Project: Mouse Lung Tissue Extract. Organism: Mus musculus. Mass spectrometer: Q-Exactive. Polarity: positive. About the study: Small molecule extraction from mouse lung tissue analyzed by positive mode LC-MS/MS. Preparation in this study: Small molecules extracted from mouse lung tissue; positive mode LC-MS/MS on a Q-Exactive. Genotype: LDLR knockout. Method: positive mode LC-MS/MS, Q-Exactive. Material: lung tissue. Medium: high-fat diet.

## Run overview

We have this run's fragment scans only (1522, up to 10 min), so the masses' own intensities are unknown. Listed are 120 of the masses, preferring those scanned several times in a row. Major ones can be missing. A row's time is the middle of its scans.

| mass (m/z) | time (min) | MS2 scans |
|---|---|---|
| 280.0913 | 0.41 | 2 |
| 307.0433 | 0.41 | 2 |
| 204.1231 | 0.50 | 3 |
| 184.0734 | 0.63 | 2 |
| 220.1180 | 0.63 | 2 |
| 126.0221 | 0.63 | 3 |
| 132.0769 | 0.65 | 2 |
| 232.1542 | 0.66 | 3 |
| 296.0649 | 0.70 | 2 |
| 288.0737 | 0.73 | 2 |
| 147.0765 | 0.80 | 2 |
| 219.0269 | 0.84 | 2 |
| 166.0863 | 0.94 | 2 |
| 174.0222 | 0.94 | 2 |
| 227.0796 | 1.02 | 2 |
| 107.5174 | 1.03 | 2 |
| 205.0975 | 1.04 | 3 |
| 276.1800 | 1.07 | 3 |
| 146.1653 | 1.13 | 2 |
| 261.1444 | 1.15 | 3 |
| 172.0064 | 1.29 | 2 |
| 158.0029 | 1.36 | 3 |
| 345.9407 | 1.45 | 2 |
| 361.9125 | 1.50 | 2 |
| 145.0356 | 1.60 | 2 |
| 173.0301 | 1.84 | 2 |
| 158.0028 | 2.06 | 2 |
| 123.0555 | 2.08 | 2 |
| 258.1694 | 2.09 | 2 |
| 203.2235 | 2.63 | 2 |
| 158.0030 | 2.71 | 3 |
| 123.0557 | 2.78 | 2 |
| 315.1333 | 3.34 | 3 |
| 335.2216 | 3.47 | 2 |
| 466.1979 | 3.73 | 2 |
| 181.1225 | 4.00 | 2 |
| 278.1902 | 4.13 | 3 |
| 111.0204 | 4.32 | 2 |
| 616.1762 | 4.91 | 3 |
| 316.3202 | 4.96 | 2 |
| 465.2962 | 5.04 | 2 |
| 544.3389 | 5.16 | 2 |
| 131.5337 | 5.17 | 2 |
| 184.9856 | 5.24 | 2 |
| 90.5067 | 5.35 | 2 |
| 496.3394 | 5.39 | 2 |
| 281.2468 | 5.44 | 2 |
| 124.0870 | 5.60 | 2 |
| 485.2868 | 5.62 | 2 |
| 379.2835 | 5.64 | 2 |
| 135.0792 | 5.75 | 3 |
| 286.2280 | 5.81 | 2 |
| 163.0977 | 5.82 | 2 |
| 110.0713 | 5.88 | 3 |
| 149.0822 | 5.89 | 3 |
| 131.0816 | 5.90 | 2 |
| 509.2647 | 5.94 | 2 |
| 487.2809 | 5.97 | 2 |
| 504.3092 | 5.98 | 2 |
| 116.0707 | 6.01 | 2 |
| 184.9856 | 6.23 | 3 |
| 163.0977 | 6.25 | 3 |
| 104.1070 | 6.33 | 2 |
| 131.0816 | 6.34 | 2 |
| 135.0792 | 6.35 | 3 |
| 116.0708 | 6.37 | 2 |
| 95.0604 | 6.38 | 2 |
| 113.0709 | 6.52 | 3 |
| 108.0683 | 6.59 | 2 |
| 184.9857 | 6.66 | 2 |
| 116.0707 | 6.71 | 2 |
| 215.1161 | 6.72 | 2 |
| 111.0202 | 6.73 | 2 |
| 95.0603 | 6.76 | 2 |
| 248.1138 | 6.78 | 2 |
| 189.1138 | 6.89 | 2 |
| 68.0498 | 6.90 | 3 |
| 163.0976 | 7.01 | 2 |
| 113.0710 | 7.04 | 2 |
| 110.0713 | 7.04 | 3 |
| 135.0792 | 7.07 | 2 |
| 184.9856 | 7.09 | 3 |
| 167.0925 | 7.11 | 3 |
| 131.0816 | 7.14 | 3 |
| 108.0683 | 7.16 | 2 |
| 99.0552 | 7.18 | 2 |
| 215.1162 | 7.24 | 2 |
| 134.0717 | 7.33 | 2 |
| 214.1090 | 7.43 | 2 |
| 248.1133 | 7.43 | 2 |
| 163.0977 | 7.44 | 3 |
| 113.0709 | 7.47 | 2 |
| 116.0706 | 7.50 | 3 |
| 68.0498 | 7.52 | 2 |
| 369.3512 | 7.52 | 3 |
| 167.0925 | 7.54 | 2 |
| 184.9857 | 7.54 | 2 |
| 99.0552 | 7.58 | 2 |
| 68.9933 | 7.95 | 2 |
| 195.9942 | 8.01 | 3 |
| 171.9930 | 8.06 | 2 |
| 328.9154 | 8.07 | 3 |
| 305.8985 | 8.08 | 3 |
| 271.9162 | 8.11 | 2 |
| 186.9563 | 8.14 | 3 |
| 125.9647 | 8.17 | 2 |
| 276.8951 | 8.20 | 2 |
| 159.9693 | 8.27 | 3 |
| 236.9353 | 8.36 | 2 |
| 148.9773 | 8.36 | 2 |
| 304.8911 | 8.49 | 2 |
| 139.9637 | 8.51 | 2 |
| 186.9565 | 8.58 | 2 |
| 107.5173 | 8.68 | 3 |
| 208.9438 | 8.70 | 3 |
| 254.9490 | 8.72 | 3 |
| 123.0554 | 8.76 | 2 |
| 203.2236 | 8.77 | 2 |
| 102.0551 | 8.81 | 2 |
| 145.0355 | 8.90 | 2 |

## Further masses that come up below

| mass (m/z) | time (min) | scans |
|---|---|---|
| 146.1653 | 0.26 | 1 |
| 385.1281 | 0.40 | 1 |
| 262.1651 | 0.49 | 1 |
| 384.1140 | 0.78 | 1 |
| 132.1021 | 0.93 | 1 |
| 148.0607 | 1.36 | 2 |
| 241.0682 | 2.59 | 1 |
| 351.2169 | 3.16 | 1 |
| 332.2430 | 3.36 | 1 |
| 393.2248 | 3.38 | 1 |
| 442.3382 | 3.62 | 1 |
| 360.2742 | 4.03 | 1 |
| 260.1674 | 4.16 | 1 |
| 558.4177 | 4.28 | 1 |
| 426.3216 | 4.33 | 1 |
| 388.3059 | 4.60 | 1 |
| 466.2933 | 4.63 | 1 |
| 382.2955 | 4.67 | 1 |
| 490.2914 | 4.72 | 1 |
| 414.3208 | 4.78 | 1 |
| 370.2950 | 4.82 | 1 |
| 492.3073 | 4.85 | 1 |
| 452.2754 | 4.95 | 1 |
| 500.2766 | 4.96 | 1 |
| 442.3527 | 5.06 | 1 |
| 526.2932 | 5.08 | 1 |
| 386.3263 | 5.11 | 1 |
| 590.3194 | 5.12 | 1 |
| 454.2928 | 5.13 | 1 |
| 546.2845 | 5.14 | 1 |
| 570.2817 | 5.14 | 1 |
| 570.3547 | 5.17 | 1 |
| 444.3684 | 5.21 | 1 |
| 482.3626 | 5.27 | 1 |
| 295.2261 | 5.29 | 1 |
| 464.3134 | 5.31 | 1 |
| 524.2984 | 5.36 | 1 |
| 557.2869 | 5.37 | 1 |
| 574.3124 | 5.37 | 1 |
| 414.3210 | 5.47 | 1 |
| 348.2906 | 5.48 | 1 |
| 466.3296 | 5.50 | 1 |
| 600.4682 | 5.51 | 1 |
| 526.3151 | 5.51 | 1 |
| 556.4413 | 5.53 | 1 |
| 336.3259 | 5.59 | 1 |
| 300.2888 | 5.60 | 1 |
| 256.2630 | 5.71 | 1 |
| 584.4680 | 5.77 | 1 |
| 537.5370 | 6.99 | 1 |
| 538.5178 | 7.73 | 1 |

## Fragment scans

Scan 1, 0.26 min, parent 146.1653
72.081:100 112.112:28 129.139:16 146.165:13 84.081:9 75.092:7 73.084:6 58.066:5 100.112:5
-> Level 2: spermidine | C7H19N3 | [M+H]+ | NCCCCNCCCN.
Assigned peaks: 146.165 precursor | 129.139 C7H17N2+ (NH3 lost) | 75.092 C3H11N2+ (C4H9N lost) | 72.081 C4H10N+ (C3H10N2 lost) | 58.066 C3H8N+ (C4H12N2 lost)

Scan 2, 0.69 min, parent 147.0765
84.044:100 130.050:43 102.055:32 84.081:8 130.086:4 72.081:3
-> Level 2: Glutamine | C5H10N2O3 | [M+H]+ | N=C(O)CCC(N)C(=O)O. Compound class: Organic acids and derivatives / Carboxylic acids and derivatives.
Assigned peaks: 130.050 C5H8NO3+ (NH3 lost) | 102.055 C4H8NO2+ (CH3NO lost) | 84.044 C4H6NO+ (CH5NO2 lost)

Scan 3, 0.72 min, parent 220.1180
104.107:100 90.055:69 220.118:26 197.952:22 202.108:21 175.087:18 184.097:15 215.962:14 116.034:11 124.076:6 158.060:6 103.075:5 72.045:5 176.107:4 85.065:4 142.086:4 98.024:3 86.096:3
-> [M+H]+ of C9H17NO5; best candidate, uncertain: pantothenic acid, CC(C)(CO)C(O)C(=O)NCCC(=O)O.
Assigned peaks: 220.118 precursor | 202.108 C9H16NO4+ (H2O lost) | 184.097 C9H14NO3+ (2 H2O lost) | 124.076 C7H10NO+ | 116.034 C4H6NO3+ | 104.107 C5H14NO+ | 103.075 C5H11O2+ | 90.055 C3H8NO2+ | 85.065 C5H9O+ | 72.045 C3H6NO+
Structure candidates for C9H17NO5 [M+H]+, most likely first: pantothenic acid, CC(C)(CO)C(O)C(=O)NCCC(=O)O, p=64% | CC(C)(CO)C(O)C(=O)OCCC(N)=O, p=9% | 3-[(2,4-dihydroxy-4-methylpentanoyl)amino]propanoic acid, CC(C)(O)CC(O)C(=O)NCCC(=O)O, p=5% | CC(O)C(C)(CO)C(=O)NCCC(=O)O (in silico), p=3% | other, p=19%

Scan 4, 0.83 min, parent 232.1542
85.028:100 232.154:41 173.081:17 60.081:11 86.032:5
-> C11H21NO4, seen as [M+H]+: CAR 4:0. The spectrum gives chain length, not branching or attachment site.
Assigned peaks: 232.154 precursor | 173.081 C8H13O4+ (C3H9N lost) | 85.028 C4H5O2+ | 60.081 C3H10N+

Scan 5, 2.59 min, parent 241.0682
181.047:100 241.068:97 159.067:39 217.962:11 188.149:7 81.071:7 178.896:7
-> [M+Na]+ of C9H14O6, probably triacetin, CC(=O)OCC(COC(C)=O)OC(C)=O. This scan alone may not settle the call.
Assigned peaks: 241.068 precursor | 181.047 C7H10NaO4+ (C2H4O2 lost) | 81.071 C6H9+
Structure candidates for C9H14O6 [M+Na]+, most likely first: triacetin, CC(=O)OCC(COC(C)=O)OC(C)=O, p=84% | other, p=16%

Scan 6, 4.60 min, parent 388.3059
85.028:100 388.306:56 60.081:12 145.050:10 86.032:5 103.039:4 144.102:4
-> Level 3: CAR 14:0;O | C21H41NO5 | [M+H]+.
Assigned peaks: 388.306 precursor | 145.050 C6H9O4+ | 103.039 C4H7O3+ | 85.028 C4H5O2+ | 60.081 C3H10N+

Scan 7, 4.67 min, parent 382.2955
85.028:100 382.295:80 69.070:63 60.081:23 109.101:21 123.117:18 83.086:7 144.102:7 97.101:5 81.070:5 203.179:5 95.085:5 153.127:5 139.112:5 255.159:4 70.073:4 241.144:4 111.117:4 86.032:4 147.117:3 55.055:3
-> Fragments are those of a acylcarnitine. Mass fits CAR 15:2, C22H39NO4, as [M+H]+. Double-bond position and branching are not determined.
Assigned peaks: 382.295 precursor | 255.159 C14H23O4+ | 241.144 C13H21O4+ | 203.179 C15H23+ | 153.127 C10H17O+ | 144.102 C7H14NO2+ | 139.112 C9H15O+ | 123.117 C9H15+ | 109.101 C8H13+ | 97.101 C7H13+ | 95.085 C7H11+ | 85.028 C4H5O2+ | 83.086 C6H11+ | 81.070 C6H9+ | 69.070 C5H9+ | 60.081 C3H10N+

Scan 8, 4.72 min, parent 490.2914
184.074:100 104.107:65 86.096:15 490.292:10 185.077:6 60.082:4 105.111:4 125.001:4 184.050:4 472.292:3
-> Level 3: LPC 16:3 | C24H44NO7P | [M+H]+.
Assigned peaks: 490.292 precursor | 184.074 C5H15NO4P+ | 104.107 C5H14NO+ | 86.096 C5H12N+

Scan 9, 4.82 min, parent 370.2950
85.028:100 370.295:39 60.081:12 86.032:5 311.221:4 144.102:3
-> CAR 14:1, C21H39NO4, [M+H]+; acylcarnitine by its class-specific fragments. Double-bond position and branching are not determined.
Assigned peaks: 370.295 precursor | 85.028 C4H5O2+ | 60.081 C3H10N+

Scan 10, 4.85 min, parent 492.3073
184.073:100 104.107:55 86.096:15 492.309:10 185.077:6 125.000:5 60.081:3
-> Lipid: LPC 16:2 (C24H46NO7P, [M+H]+).
Assigned peaks: 492.309 precursor | 184.073 C5H15NO4P+ | 125.000 C2H6O4P+ | 104.107 C5H14NO+ | 86.096 C5H12N+

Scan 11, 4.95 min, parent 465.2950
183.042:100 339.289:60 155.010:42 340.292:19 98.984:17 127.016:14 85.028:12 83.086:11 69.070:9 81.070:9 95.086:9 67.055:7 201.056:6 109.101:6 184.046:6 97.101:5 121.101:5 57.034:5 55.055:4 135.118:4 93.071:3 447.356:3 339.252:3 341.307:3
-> [M+H]+ of C23H45O7P; a weak lead is CCCCCCCCC=CCCCCCCCC(=O)OCC(O)COP(=O)(O)OCC or something close to it. Likely class: Glycerophospholipids.
Assigned peaks: 339.289 C21H39O3+ | 183.042 C5H12O5P+ | 155.010 C3H8O5P+ | 127.016 C2H8O4P+ | 121.101 C9H13+ | 109.101 C8H13+ | 98.984 H4O4P+ | 97.101 C7H13+ | 95.086 C7H11+ | 85.028 C4H5O2+ | 83.086 C6H11+ | 81.070 C6H9+ | 69.070 C5H9+ | 67.055 C5H7+ | 57.034 C3H5O+
Structure candidates for C23H45O7P [M+H]+, most likely first: CCCCCCCCC=CCCCCCCCC(=O)OCC(O)COP(=O)(O)OCC, p=46% | CCCCCCCCC=CCCCCCCCC(=O)OCC(O)COP(=O)(OC)OC, p=10% | other, p=44%

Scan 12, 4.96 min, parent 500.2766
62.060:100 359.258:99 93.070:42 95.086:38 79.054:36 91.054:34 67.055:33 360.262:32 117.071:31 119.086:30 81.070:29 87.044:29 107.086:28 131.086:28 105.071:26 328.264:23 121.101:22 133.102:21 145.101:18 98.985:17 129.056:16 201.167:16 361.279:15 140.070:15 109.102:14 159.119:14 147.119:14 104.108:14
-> Lipid: LPE 20:5 (C25H42NO7P, [M+H]+).
Assigned peaks: 359.258 C23H35O3+ | 328.264 C22H34NO+ | 145.101 C11H13+ | 140.070 C7H10NO2+ | 133.102 C10H13+ | 131.086 C10H11+ | 121.101 C9H13+ | 119.086 C9H11+ | 109.102 C8H13+ | 107.086 C8H11+ | 105.071 C8H9+ | 98.985 H4O4P+ | 95.086 C7H11+ | 93.070 C7H9+ | 91.054 C7H7+ | 87.044 C4H7O2+ | 81.070 C6H9+ | 79.054 C6H7+ | 67.055 C5H7+ | 62.060 C2H8NO+

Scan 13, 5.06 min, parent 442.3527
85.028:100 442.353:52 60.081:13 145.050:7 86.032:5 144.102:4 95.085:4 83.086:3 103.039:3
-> CAR 18:1;O, C25H47NO5, [M+H]+; acylcarnitine by its class-specific fragments. Only the carbons, unsaturation and extra oxygens of the chain are known.
Assigned peaks: 442.353 precursor | 145.050 C6H9O4+ | 144.102 C7H14NO2+ | 85.028 C4H5O2+ | 60.081 C3H10N+

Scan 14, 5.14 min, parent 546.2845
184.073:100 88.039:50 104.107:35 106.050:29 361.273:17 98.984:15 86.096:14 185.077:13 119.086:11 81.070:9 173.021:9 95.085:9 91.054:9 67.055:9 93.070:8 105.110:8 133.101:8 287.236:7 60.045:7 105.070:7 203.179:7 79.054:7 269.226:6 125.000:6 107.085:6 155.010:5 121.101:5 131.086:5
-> Tentatively the lipid LPS 20:4 (C26H44NO9P, [M+H]+).
Assigned peaks: 361.273 C23H37O3+ | 287.236 C20H31O+ | 269.226 C20H29+ | 203.179 C15H23+ | 184.073 C5H15NO4P+ | 173.021 C3H10O6P+ | 155.010 C3H8O5P+ | 133.101 C10H13+ | 131.086 C10H11+ | 125.000 C2H6O4P+ | 121.101 C9H13+ | 119.086 C9H11+ | 107.085 C8H11+ | 106.050 C3H8NO3+ | 105.070 C8H9+ | 104.107 C5H14NO+ | 98.984 H4O4P+ | 95.085 C7H11+ | 93.070 C7H9+ | 91.054 C7H7+ | 88.039 C3H6NO2+ | 86.096 C5H12N+ | 81.070 C6H9+ | 79.054 C6H7+ | 67.055 C5H7+ | 60.045 C2H6NO+

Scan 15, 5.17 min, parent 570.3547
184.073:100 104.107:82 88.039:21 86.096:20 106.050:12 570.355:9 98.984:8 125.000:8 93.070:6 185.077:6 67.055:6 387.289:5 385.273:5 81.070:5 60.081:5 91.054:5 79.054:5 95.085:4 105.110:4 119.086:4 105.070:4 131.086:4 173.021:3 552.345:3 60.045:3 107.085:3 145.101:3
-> Lipid: LPC 22:5 (C30H52NO7P, [M+H]+). The chain is known only by its carbons and double bonds.
Assigned peaks: 570.355 precursor | 387.289 C25H39O3+ | 184.073 C5H15NO4P+ | 125.000 C2H6O4P+ | 106.050 C3H8NO3+ | 104.107 C5H14NO+ | 98.984 H4O4P+ | 95.085 C7H11+ | 93.070 C7H9+ | 91.054 C7H7+ | 88.039 C3H6NO2+ | 86.096 C5H12N+ | 81.070 C6H9+ | 79.054 C6H7+ | 67.055 C5H7+ | 60.081 C3H10N+

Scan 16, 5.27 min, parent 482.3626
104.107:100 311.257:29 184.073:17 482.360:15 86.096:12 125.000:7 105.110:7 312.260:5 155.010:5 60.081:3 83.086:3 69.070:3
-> Level 3: C24H52NO6P | [M+H]+ | LPC O-16:0 or isomer. Branching and the place of the chain on the backbone are not determined. Class: ether lysophosphatidylcholine.
Assigned peaks: 482.360 precursor | 184.073 C5H15NO4P+ | 125.000 C2H6O4P+ | 104.107 C5H14NO+ | 86.096 C5H12N+ | 60.081 C3H10N+

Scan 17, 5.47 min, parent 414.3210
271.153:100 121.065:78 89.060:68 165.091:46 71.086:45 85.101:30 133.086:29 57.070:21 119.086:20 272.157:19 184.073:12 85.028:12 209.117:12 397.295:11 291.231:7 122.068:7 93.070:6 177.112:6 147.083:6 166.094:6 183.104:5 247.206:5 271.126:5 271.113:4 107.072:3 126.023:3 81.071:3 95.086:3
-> [M+NH4]+ of C23H40O5; a weak lead is nonoxynol 4, CCCCCCCCCc1ccc(OCCOCCOCCOCCO)cc1 or something close to it.
Assigned peaks: 397.295 C23H41O5+ (NH3 lost) | 271.153 C14H23O5+ | 209.117 C12H17O3+ | 165.091 C10H13O2+ | 121.065 C8H9O+ | 119.086 C9H11+ | 93.070 C7H9+ | 85.101 C6H13+ | 85.028 C4H5O2+ | 71.086 C5H11+ | 57.070 C4H9+

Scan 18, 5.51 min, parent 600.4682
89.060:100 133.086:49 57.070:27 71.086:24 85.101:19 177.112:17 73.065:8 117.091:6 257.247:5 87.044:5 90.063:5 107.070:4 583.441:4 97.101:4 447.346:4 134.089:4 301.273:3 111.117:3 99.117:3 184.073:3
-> [M+NH4]+, C30H62O10, C(COCCOCCOCCOCCOCCO)OCCOCCOCCOCCCCCCCCCCCC, Polidocanol [level 2] Chain isomers are possible.
Assigned peaks: 583.441 C30H63O10+ (NH3 lost) | 301.273 C18H37O3+ | 257.247 C16H33O2+ | 177.112 C8H17O4+ | 133.086 C6H13O3+ | 117.091 C6H13O2+ | 111.117 C8H15+ | 107.070 C4H11O3+ | 99.117 C7H15+ | 97.101 C7H13+ | 89.060 C4H9O2+ | 87.044 C4H7O2+ | 85.101 C6H13+ | 73.065 C4H9O+ | 71.086 C5H11+ | 57.070 C4H9+

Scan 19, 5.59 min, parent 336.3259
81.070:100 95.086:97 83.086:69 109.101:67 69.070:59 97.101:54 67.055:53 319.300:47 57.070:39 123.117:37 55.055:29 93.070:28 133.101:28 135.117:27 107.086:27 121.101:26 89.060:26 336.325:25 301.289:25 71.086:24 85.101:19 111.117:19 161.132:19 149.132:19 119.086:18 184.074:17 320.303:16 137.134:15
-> Tentatively the lipid FA 22:2 amide (C22H41NO, [M+H]+).
Assigned peaks: 336.325 precursor | 319.300 C22H39O+ (NH3 lost) | 301.289 C22H37+ (H2O + NH3 lost) | 161.132 C12H17+ | 149.132 C11H17+ | 135.117 C10H15+ | 133.101 C10H13+ | 123.117 C9H15+ | 121.101 C9H13+ | 119.086 C9H11+ | 111.117 C8H15+ | 109.101 C8H13+ | 107.086 C8H11+ | 97.101 C7H13+ | 95.086 C7H11+ | 93.070 C7H9+ | 85.101 C6H13+ | 83.086 C6H11+ | 81.070 C6H9+ | 71.086 C5H11+ | 69.070 C5H9+ | 67.055 C5H7+ | 57.070 C4H9+ | 55.055 C4H7+

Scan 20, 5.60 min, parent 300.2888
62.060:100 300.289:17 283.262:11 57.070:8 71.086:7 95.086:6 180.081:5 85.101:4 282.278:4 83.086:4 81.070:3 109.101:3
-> Putatively Palmitoylethanolamide (C18H37NO2, [M+H]+): C(CCCCCCCCCCCCC)CC(=O)NCCO Lipid shorthand: NAE 16:0. Chain, branch and double-bond positions are not determined. (Organic acids and derivatives / Carboximidic acids and derivatives).
Assigned peaks: 300.289 precursor | 283.262 C18H35O2+ (NH3 lost) | 282.278 C18H36NO+ (H2O lost) | 109.101 C8H13+ | 95.086 C7H11+ | 85.101 C6H13+ | 83.086 C6H11+ | 81.070 C6H9+ | 71.086 C5H11+ | 62.060 C2H8NO+ | 57.070 C4H9+

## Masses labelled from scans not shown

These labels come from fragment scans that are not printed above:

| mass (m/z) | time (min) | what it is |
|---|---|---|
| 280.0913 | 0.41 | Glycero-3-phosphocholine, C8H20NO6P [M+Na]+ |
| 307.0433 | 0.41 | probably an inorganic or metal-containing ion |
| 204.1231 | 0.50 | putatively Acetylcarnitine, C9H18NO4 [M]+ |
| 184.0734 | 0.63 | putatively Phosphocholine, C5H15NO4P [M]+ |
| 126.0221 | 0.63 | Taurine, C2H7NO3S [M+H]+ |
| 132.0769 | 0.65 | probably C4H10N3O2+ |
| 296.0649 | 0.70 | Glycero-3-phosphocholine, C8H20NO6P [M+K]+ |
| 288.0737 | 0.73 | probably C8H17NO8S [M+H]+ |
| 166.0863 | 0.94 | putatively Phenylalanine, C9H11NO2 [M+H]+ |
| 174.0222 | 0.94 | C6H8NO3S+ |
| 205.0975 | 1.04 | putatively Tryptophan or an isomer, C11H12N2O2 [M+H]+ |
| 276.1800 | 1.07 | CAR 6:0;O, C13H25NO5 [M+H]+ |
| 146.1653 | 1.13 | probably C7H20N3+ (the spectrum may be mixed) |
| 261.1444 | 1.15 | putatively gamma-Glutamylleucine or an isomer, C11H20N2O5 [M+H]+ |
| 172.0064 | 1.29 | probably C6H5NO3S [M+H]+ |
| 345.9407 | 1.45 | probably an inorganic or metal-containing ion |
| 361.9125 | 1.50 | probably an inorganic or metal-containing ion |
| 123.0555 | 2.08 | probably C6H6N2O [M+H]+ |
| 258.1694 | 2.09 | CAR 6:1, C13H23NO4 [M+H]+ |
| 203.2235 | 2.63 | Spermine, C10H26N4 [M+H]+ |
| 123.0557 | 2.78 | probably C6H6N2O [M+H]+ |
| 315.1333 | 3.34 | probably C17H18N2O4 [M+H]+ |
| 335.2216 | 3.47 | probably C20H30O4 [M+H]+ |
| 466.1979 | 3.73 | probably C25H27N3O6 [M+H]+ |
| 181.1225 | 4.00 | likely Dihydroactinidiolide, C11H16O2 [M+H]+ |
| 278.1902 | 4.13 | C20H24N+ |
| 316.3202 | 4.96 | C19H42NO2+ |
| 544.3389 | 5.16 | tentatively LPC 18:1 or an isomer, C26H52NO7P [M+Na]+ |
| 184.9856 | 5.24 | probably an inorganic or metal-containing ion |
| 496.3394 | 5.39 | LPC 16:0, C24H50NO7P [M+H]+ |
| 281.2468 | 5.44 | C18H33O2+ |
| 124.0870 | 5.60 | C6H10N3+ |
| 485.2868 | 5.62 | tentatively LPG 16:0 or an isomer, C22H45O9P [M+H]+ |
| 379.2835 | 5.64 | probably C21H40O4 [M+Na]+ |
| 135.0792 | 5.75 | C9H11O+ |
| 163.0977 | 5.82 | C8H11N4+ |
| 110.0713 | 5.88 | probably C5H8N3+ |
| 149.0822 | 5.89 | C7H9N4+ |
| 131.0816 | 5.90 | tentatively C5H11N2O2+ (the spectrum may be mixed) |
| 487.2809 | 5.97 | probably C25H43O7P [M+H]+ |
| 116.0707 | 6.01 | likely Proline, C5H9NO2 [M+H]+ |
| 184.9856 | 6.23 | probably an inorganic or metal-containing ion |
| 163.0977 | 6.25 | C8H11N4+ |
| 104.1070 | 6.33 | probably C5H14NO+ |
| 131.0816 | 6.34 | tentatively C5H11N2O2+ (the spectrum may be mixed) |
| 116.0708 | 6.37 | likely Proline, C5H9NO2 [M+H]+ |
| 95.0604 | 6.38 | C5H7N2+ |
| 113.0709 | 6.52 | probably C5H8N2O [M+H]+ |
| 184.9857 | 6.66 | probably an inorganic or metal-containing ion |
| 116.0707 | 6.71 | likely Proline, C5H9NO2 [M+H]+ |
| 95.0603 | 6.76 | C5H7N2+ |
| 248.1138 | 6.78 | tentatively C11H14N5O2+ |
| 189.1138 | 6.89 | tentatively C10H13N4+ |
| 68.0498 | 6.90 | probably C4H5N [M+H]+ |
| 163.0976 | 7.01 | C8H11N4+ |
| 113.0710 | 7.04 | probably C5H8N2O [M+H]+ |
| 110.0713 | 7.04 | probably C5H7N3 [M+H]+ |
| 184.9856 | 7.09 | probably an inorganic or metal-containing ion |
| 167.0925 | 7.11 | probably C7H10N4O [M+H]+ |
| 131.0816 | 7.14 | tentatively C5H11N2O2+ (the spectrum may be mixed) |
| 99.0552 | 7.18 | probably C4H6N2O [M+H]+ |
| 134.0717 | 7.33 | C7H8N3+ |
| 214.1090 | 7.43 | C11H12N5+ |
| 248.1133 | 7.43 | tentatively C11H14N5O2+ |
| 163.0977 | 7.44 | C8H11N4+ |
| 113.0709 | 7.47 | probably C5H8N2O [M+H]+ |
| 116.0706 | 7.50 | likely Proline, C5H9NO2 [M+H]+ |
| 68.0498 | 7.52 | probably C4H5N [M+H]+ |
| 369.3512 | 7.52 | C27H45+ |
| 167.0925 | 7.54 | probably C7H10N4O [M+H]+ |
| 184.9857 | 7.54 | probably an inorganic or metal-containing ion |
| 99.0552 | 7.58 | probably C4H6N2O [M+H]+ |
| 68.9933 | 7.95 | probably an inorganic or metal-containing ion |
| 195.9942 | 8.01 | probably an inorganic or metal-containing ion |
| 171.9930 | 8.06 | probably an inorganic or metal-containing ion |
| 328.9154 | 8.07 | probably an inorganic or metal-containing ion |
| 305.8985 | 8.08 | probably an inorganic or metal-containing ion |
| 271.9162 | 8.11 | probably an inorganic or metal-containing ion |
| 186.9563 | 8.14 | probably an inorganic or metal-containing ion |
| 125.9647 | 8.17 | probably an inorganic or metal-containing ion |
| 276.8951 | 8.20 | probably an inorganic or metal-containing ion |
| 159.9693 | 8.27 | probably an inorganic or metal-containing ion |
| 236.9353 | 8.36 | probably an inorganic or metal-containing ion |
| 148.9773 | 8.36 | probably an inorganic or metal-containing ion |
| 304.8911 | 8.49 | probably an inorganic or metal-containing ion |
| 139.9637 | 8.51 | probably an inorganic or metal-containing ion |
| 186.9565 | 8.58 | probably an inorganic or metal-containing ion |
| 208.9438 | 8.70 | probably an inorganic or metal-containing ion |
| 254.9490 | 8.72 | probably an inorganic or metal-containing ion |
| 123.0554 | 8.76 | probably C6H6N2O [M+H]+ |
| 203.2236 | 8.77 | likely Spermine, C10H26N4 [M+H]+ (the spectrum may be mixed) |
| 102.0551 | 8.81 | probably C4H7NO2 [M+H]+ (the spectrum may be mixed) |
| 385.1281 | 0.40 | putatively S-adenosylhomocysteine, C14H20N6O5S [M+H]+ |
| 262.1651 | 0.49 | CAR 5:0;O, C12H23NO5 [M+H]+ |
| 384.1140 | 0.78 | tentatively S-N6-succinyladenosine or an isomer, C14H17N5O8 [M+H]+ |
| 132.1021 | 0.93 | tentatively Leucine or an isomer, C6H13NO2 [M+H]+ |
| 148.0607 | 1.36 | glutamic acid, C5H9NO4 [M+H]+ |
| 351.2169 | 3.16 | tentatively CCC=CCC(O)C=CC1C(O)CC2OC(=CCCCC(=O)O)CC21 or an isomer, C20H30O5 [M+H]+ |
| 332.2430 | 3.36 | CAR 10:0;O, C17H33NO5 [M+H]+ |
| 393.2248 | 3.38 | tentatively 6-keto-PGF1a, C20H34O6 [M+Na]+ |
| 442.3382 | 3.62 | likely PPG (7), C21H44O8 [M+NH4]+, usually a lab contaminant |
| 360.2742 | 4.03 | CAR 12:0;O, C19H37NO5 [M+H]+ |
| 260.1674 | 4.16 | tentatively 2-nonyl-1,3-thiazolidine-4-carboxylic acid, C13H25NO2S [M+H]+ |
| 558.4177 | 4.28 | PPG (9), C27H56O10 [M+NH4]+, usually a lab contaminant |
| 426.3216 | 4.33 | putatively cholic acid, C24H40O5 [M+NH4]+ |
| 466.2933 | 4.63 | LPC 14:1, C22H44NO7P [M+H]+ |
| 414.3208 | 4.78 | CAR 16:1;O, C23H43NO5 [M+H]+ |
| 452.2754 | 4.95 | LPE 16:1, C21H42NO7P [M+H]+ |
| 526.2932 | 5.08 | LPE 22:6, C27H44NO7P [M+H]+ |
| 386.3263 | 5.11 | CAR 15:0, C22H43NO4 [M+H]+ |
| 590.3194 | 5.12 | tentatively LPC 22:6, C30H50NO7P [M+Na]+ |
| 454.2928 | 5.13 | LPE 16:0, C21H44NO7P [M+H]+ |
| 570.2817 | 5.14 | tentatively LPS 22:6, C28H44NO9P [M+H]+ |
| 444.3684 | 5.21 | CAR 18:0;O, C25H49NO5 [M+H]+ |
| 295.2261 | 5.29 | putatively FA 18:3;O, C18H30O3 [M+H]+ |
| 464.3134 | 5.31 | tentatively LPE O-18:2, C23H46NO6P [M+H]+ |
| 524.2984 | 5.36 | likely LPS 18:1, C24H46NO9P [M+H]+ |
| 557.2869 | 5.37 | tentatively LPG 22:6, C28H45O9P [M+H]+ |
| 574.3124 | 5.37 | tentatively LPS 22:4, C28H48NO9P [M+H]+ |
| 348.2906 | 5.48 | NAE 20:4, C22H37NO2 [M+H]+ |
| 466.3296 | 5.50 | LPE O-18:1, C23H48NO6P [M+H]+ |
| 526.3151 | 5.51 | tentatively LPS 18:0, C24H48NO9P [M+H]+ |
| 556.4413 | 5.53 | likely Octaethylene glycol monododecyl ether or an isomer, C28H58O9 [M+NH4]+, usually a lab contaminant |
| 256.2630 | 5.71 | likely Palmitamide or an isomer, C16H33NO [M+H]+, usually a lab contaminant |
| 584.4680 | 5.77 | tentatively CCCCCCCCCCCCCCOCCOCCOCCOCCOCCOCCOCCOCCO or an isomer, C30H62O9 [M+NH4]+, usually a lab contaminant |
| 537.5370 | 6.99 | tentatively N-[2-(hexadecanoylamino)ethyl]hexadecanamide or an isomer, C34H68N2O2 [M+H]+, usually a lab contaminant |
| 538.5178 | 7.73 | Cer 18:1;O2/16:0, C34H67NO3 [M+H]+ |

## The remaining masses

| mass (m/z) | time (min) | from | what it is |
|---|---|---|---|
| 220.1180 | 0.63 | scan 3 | tentatively pantothenic acid, C9H17NO5 [M+H]+ |
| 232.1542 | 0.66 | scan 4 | putatively CAR 4:0, C11H21NO4 [M+H]+ |
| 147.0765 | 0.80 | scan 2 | putatively Glutamine, C5H10N2O3 [M+H]+ |
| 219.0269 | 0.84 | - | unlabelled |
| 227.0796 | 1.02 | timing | probably [M+Na]+ of the molecule that gives 205.0975 (putatively Tryptophan or an isomer) |
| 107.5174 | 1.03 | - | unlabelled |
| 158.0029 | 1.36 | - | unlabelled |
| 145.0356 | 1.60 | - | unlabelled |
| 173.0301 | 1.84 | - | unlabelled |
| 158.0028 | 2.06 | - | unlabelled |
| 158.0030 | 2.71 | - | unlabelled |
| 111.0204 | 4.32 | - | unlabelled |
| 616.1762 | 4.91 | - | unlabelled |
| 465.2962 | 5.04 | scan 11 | tentatively CCCCCCCCC=CCCCCCCCC(=O)OCC(O)COP(=O)(O)OCC or an isomer, C23H45O7P [M+H]+ |
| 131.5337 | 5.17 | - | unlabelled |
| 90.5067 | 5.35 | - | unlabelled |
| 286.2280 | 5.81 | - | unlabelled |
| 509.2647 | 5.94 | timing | probably [M+Na]+ of the molecule that gives 487.2809 (C25H43O7P) |
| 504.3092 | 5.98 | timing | probably [M+NH4]+ of the molecule that gives 487.2809 (C25H43O7P) |
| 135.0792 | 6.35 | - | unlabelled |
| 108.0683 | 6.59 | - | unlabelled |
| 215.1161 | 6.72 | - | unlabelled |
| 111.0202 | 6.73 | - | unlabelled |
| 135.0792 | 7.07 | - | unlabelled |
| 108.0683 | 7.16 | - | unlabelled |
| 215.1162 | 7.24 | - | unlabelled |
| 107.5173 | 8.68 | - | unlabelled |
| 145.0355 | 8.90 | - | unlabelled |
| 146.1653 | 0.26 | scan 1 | putatively spermidine, C7H19N3 [M+H]+ |
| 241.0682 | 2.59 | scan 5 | likely triacetin, C9H14O6 [M+Na]+ |
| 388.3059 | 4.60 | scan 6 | CAR 14:0;O, C21H41NO5 [M+H]+ |
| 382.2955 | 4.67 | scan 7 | CAR 15:2, C22H39NO4 [M+H]+ |
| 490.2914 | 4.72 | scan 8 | LPC 16:3, C24H44NO7P [M+H]+ |
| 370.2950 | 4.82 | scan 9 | CAR 14:1, C21H39NO4 [M+H]+ |
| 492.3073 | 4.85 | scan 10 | LPC 16:2, C24H46NO7P [M+H]+ |
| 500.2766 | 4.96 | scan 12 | LPE 20:5, C25H42NO7P [M+H]+ |
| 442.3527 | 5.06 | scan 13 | CAR 18:1;O, C25H47NO5 [M+H]+ |
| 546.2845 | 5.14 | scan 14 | tentatively LPS 20:4, C26H44NO9P [M+H]+ |
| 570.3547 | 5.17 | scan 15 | LPC 22:5, C30H52NO7P [M+H]+ |
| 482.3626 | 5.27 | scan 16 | tentatively LPC O-16:0 or an isomer, C24H52NO6P [M+H]+ |
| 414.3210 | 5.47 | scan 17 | tentatively nonoxynol 4 or an isomer, C23H40O5 [M+NH4]+, usually a lab contaminant |
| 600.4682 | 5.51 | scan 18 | putatively Polidocanol or an isomer, C30H62O10 [M+NH4]+, usually a lab contaminant |
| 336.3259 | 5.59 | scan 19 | tentatively FA 22:2 amide, C22H41NO [M+H]+, usually a lab contaminant |
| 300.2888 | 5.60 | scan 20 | putatively Palmitoylethanolamide or an isomer, C18H37NO2 [M+H]+ |

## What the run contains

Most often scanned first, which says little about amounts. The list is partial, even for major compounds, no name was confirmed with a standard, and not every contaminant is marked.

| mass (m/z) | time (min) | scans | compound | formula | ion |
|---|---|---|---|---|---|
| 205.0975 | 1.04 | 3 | putatively Tryptophan or an isomer | C11H12N2O2 | [M+H]+ |
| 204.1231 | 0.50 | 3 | putatively Acetylcarnitine | C9H18NO4 | [M]+ |
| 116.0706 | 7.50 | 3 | likely Proline | C5H9NO2 | [M+H]+ |
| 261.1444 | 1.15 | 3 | putatively gamma-Glutamylleucine or an isomer | C11H20N2O5 | [M+H]+ |
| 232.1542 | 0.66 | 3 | putatively CAR 4:0 | C11H21NO4 | [M+H]+ |
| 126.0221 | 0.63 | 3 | Taurine | C2H7NO3S | [M+H]+ |
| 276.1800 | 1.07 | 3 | CAR 6:0;O | C13H25NO5 | [M+H]+ |
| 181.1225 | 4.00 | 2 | likely Dihydroactinidiolide | C11H16O2 | [M+H]+ |
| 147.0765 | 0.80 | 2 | putatively Glutamine | C5H10N2O3 | [M+H]+ |
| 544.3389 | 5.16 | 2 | tentatively LPC 18:1 or an isomer | C26H52NO7P | [M+Na]+ |
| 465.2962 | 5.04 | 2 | tentatively CCCCCCCCC=CCCCCCCCC(=O)OCC(O)COP(=O)(O)OCC or an isomer | C23H45O7P | [M+H]+ |
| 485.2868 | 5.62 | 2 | tentatively LPG 16:0 or an isomer | C22H45O9P | [M+H]+ |
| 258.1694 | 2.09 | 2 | CAR 6:1 | C13H23NO4 | [M+H]+ |
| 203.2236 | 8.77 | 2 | likely Spermine (the spectrum may be mixed) | C10H26N4 | [M+H]+ |
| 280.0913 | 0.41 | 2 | Glycero-3-phosphocholine | C8H20NO6P | [M+Na]+ |
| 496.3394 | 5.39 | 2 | LPC 16:0 | C24H50NO7P | [M+H]+ |
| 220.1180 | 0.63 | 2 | tentatively pantothenic acid | C9H17NO5 | [M+H]+ |
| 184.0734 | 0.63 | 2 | putatively Phosphocholine | C5H15NO4P | [M]+ |
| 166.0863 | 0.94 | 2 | putatively Phenylalanine | C9H11NO2 | [M+H]+ |
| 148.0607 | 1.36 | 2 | glutamic acid | C5H9NO4 | [M+H]+ |
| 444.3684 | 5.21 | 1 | CAR 18:0;O | C25H49NO5 | [M+H]+ |
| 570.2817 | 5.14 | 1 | tentatively LPS 22:6 | C28H44NO9P | [M+H]+ |
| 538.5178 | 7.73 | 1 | Cer 18:1;O2/16:0 | C34H67NO3 | [M+H]+ |
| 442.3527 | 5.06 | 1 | CAR 18:1;O | C25H47NO5 | [M+H]+ |
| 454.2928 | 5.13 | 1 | LPE 16:0 | C21H44NO7P | [M+H]+ |
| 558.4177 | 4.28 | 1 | PPG (9), usually a lab contaminant | C27H56O10 | [M+NH4]+ |
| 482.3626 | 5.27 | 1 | tentatively LPC O-16:0 or an isomer | C24H52NO6P | [M+H]+ |
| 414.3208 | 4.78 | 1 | CAR 16:1;O | C23H43NO5 | [M+H]+ |
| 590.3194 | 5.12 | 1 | tentatively LPC 22:6 | C30H50NO7P | [M+Na]+ |
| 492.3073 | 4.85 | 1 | LPC 16:2 | C24H46NO7P | [M+H]+ |
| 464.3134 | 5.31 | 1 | tentatively LPE O-18:2 | C23H46NO6P | [M+H]+ |
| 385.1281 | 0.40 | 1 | putatively S-adenosylhomocysteine | C14H20N6O5S | [M+H]+ |
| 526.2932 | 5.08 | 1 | LPE 22:6 | C27H44NO7P | [M+H]+ |
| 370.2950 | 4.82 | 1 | CAR 14:1 | C21H39NO4 | [M+H]+ |
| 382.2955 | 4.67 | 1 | CAR 15:2 | C22H39NO4 | [M+H]+ |
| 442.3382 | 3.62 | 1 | likely PPG (7), usually a lab contaminant | C21H44O8 | [M+NH4]+ |
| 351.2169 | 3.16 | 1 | tentatively CCC=CCC(O)C=CC1C(O)CC2OC(=CCCCC(=O)O)CC21 or an isomer | C20H30O5 | [M+H]+ |
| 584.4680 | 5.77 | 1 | tentatively CCCCCCCCCCCCCCOCCOCCOCCOCCOCCOCCOCCOCCO or an isomer, usually a lab contaminant | C30H62O9 | [M+NH4]+ |
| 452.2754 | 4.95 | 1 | LPE 16:1 | C21H42NO7P | [M+H]+ |
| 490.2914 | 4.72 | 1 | LPC 16:3 | C24H44NO7P | [M+H]+ |
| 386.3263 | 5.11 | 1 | CAR 15:0 | C22H43NO4 | [M+H]+ |
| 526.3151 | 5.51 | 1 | tentatively LPS 18:0 | C24H48NO9P | [M+H]+ |
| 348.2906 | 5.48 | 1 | NAE 20:4 | C22H37NO2 | [M+H]+ |
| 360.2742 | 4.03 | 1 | CAR 12:0;O | C19H37NO5 | [M+H]+ |
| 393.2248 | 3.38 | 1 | tentatively 6-keto-PGF1a | C20H34O6 | [M+Na]+ |
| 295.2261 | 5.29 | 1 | putatively FA 18:3;O | C18H30O3 | [M+H]+ |
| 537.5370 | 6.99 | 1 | tentatively N-[2-(hexadecanoylamino)ethyl]hexadecanamide or an isomer, usually a lab contaminant | C34H68N2O2 | [M+H]+ |
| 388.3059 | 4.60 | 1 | CAR 14:0;O | C21H41NO5 | [M+H]+ |
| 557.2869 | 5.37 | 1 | tentatively LPG 22:6 | C28H45O9P | [M+H]+ |
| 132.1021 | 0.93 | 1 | tentatively Leucine or an isomer | C6H13NO2 | [M+H]+ |
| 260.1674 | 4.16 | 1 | tentatively 2-nonyl-1,3-thiazolidine-4-carboxylic acid | C13H25NO2S | [M+H]+ |
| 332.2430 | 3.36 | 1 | CAR 10:0;O | C17H33NO5 | [M+H]+ |
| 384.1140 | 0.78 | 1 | tentatively S-N6-succinyladenosine or an isomer | C14H17N5O8 | [M+H]+ |
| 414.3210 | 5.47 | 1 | tentatively nonoxynol 4 or an isomer, usually a lab contaminant | C23H40O5 | [M+NH4]+ |
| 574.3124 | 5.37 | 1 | tentatively LPS 22:4 | C28H48NO9P | [M+H]+ |
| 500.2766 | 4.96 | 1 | LPE 20:5 | C25H42NO7P | [M+H]+ |
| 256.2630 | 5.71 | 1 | likely Palmitamide or an isomer, usually a lab contaminant | C16H33NO | [M+H]+ |
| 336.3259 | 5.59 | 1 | tentatively FA 22:2 amide, usually a lab contaminant | C22H41NO | [M+H]+ |
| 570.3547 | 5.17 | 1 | LPC 22:5 | C30H52NO7P | [M+H]+ |
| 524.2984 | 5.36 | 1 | likely LPS 18:1 | C24H46NO9P | [M+H]+ |
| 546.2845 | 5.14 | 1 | tentatively LPS 20:4 | C26H44NO9P | [M+H]+ |
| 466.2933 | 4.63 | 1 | LPC 14:1 | C22H44NO7P | [M+H]+ |
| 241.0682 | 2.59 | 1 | likely triacetin | C9H14O6 | [M+Na]+ |
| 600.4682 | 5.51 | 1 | putatively Polidocanol or an isomer, usually a lab contaminant | C30H62O10 | [M+NH4]+ |
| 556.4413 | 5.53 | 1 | likely Octaethylene glycol monododecyl ether or an isomer, usually a lab contaminant | C28H58O9 | [M+NH4]+ |
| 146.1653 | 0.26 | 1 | putatively spermidine | C7H19N3 | [M+H]+ |
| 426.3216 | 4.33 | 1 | putatively cholic acid | C24H40O5 | [M+NH4]+ |
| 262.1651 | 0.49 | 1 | CAR 5:0;O | C12H23NO5 | [M+H]+ |
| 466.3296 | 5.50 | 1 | LPE O-18:1 | C23H48NO6P | [M+H]+ |
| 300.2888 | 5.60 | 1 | putatively Palmitoylethanolamide or an isomer | C18H37NO2 | [M+H]+ |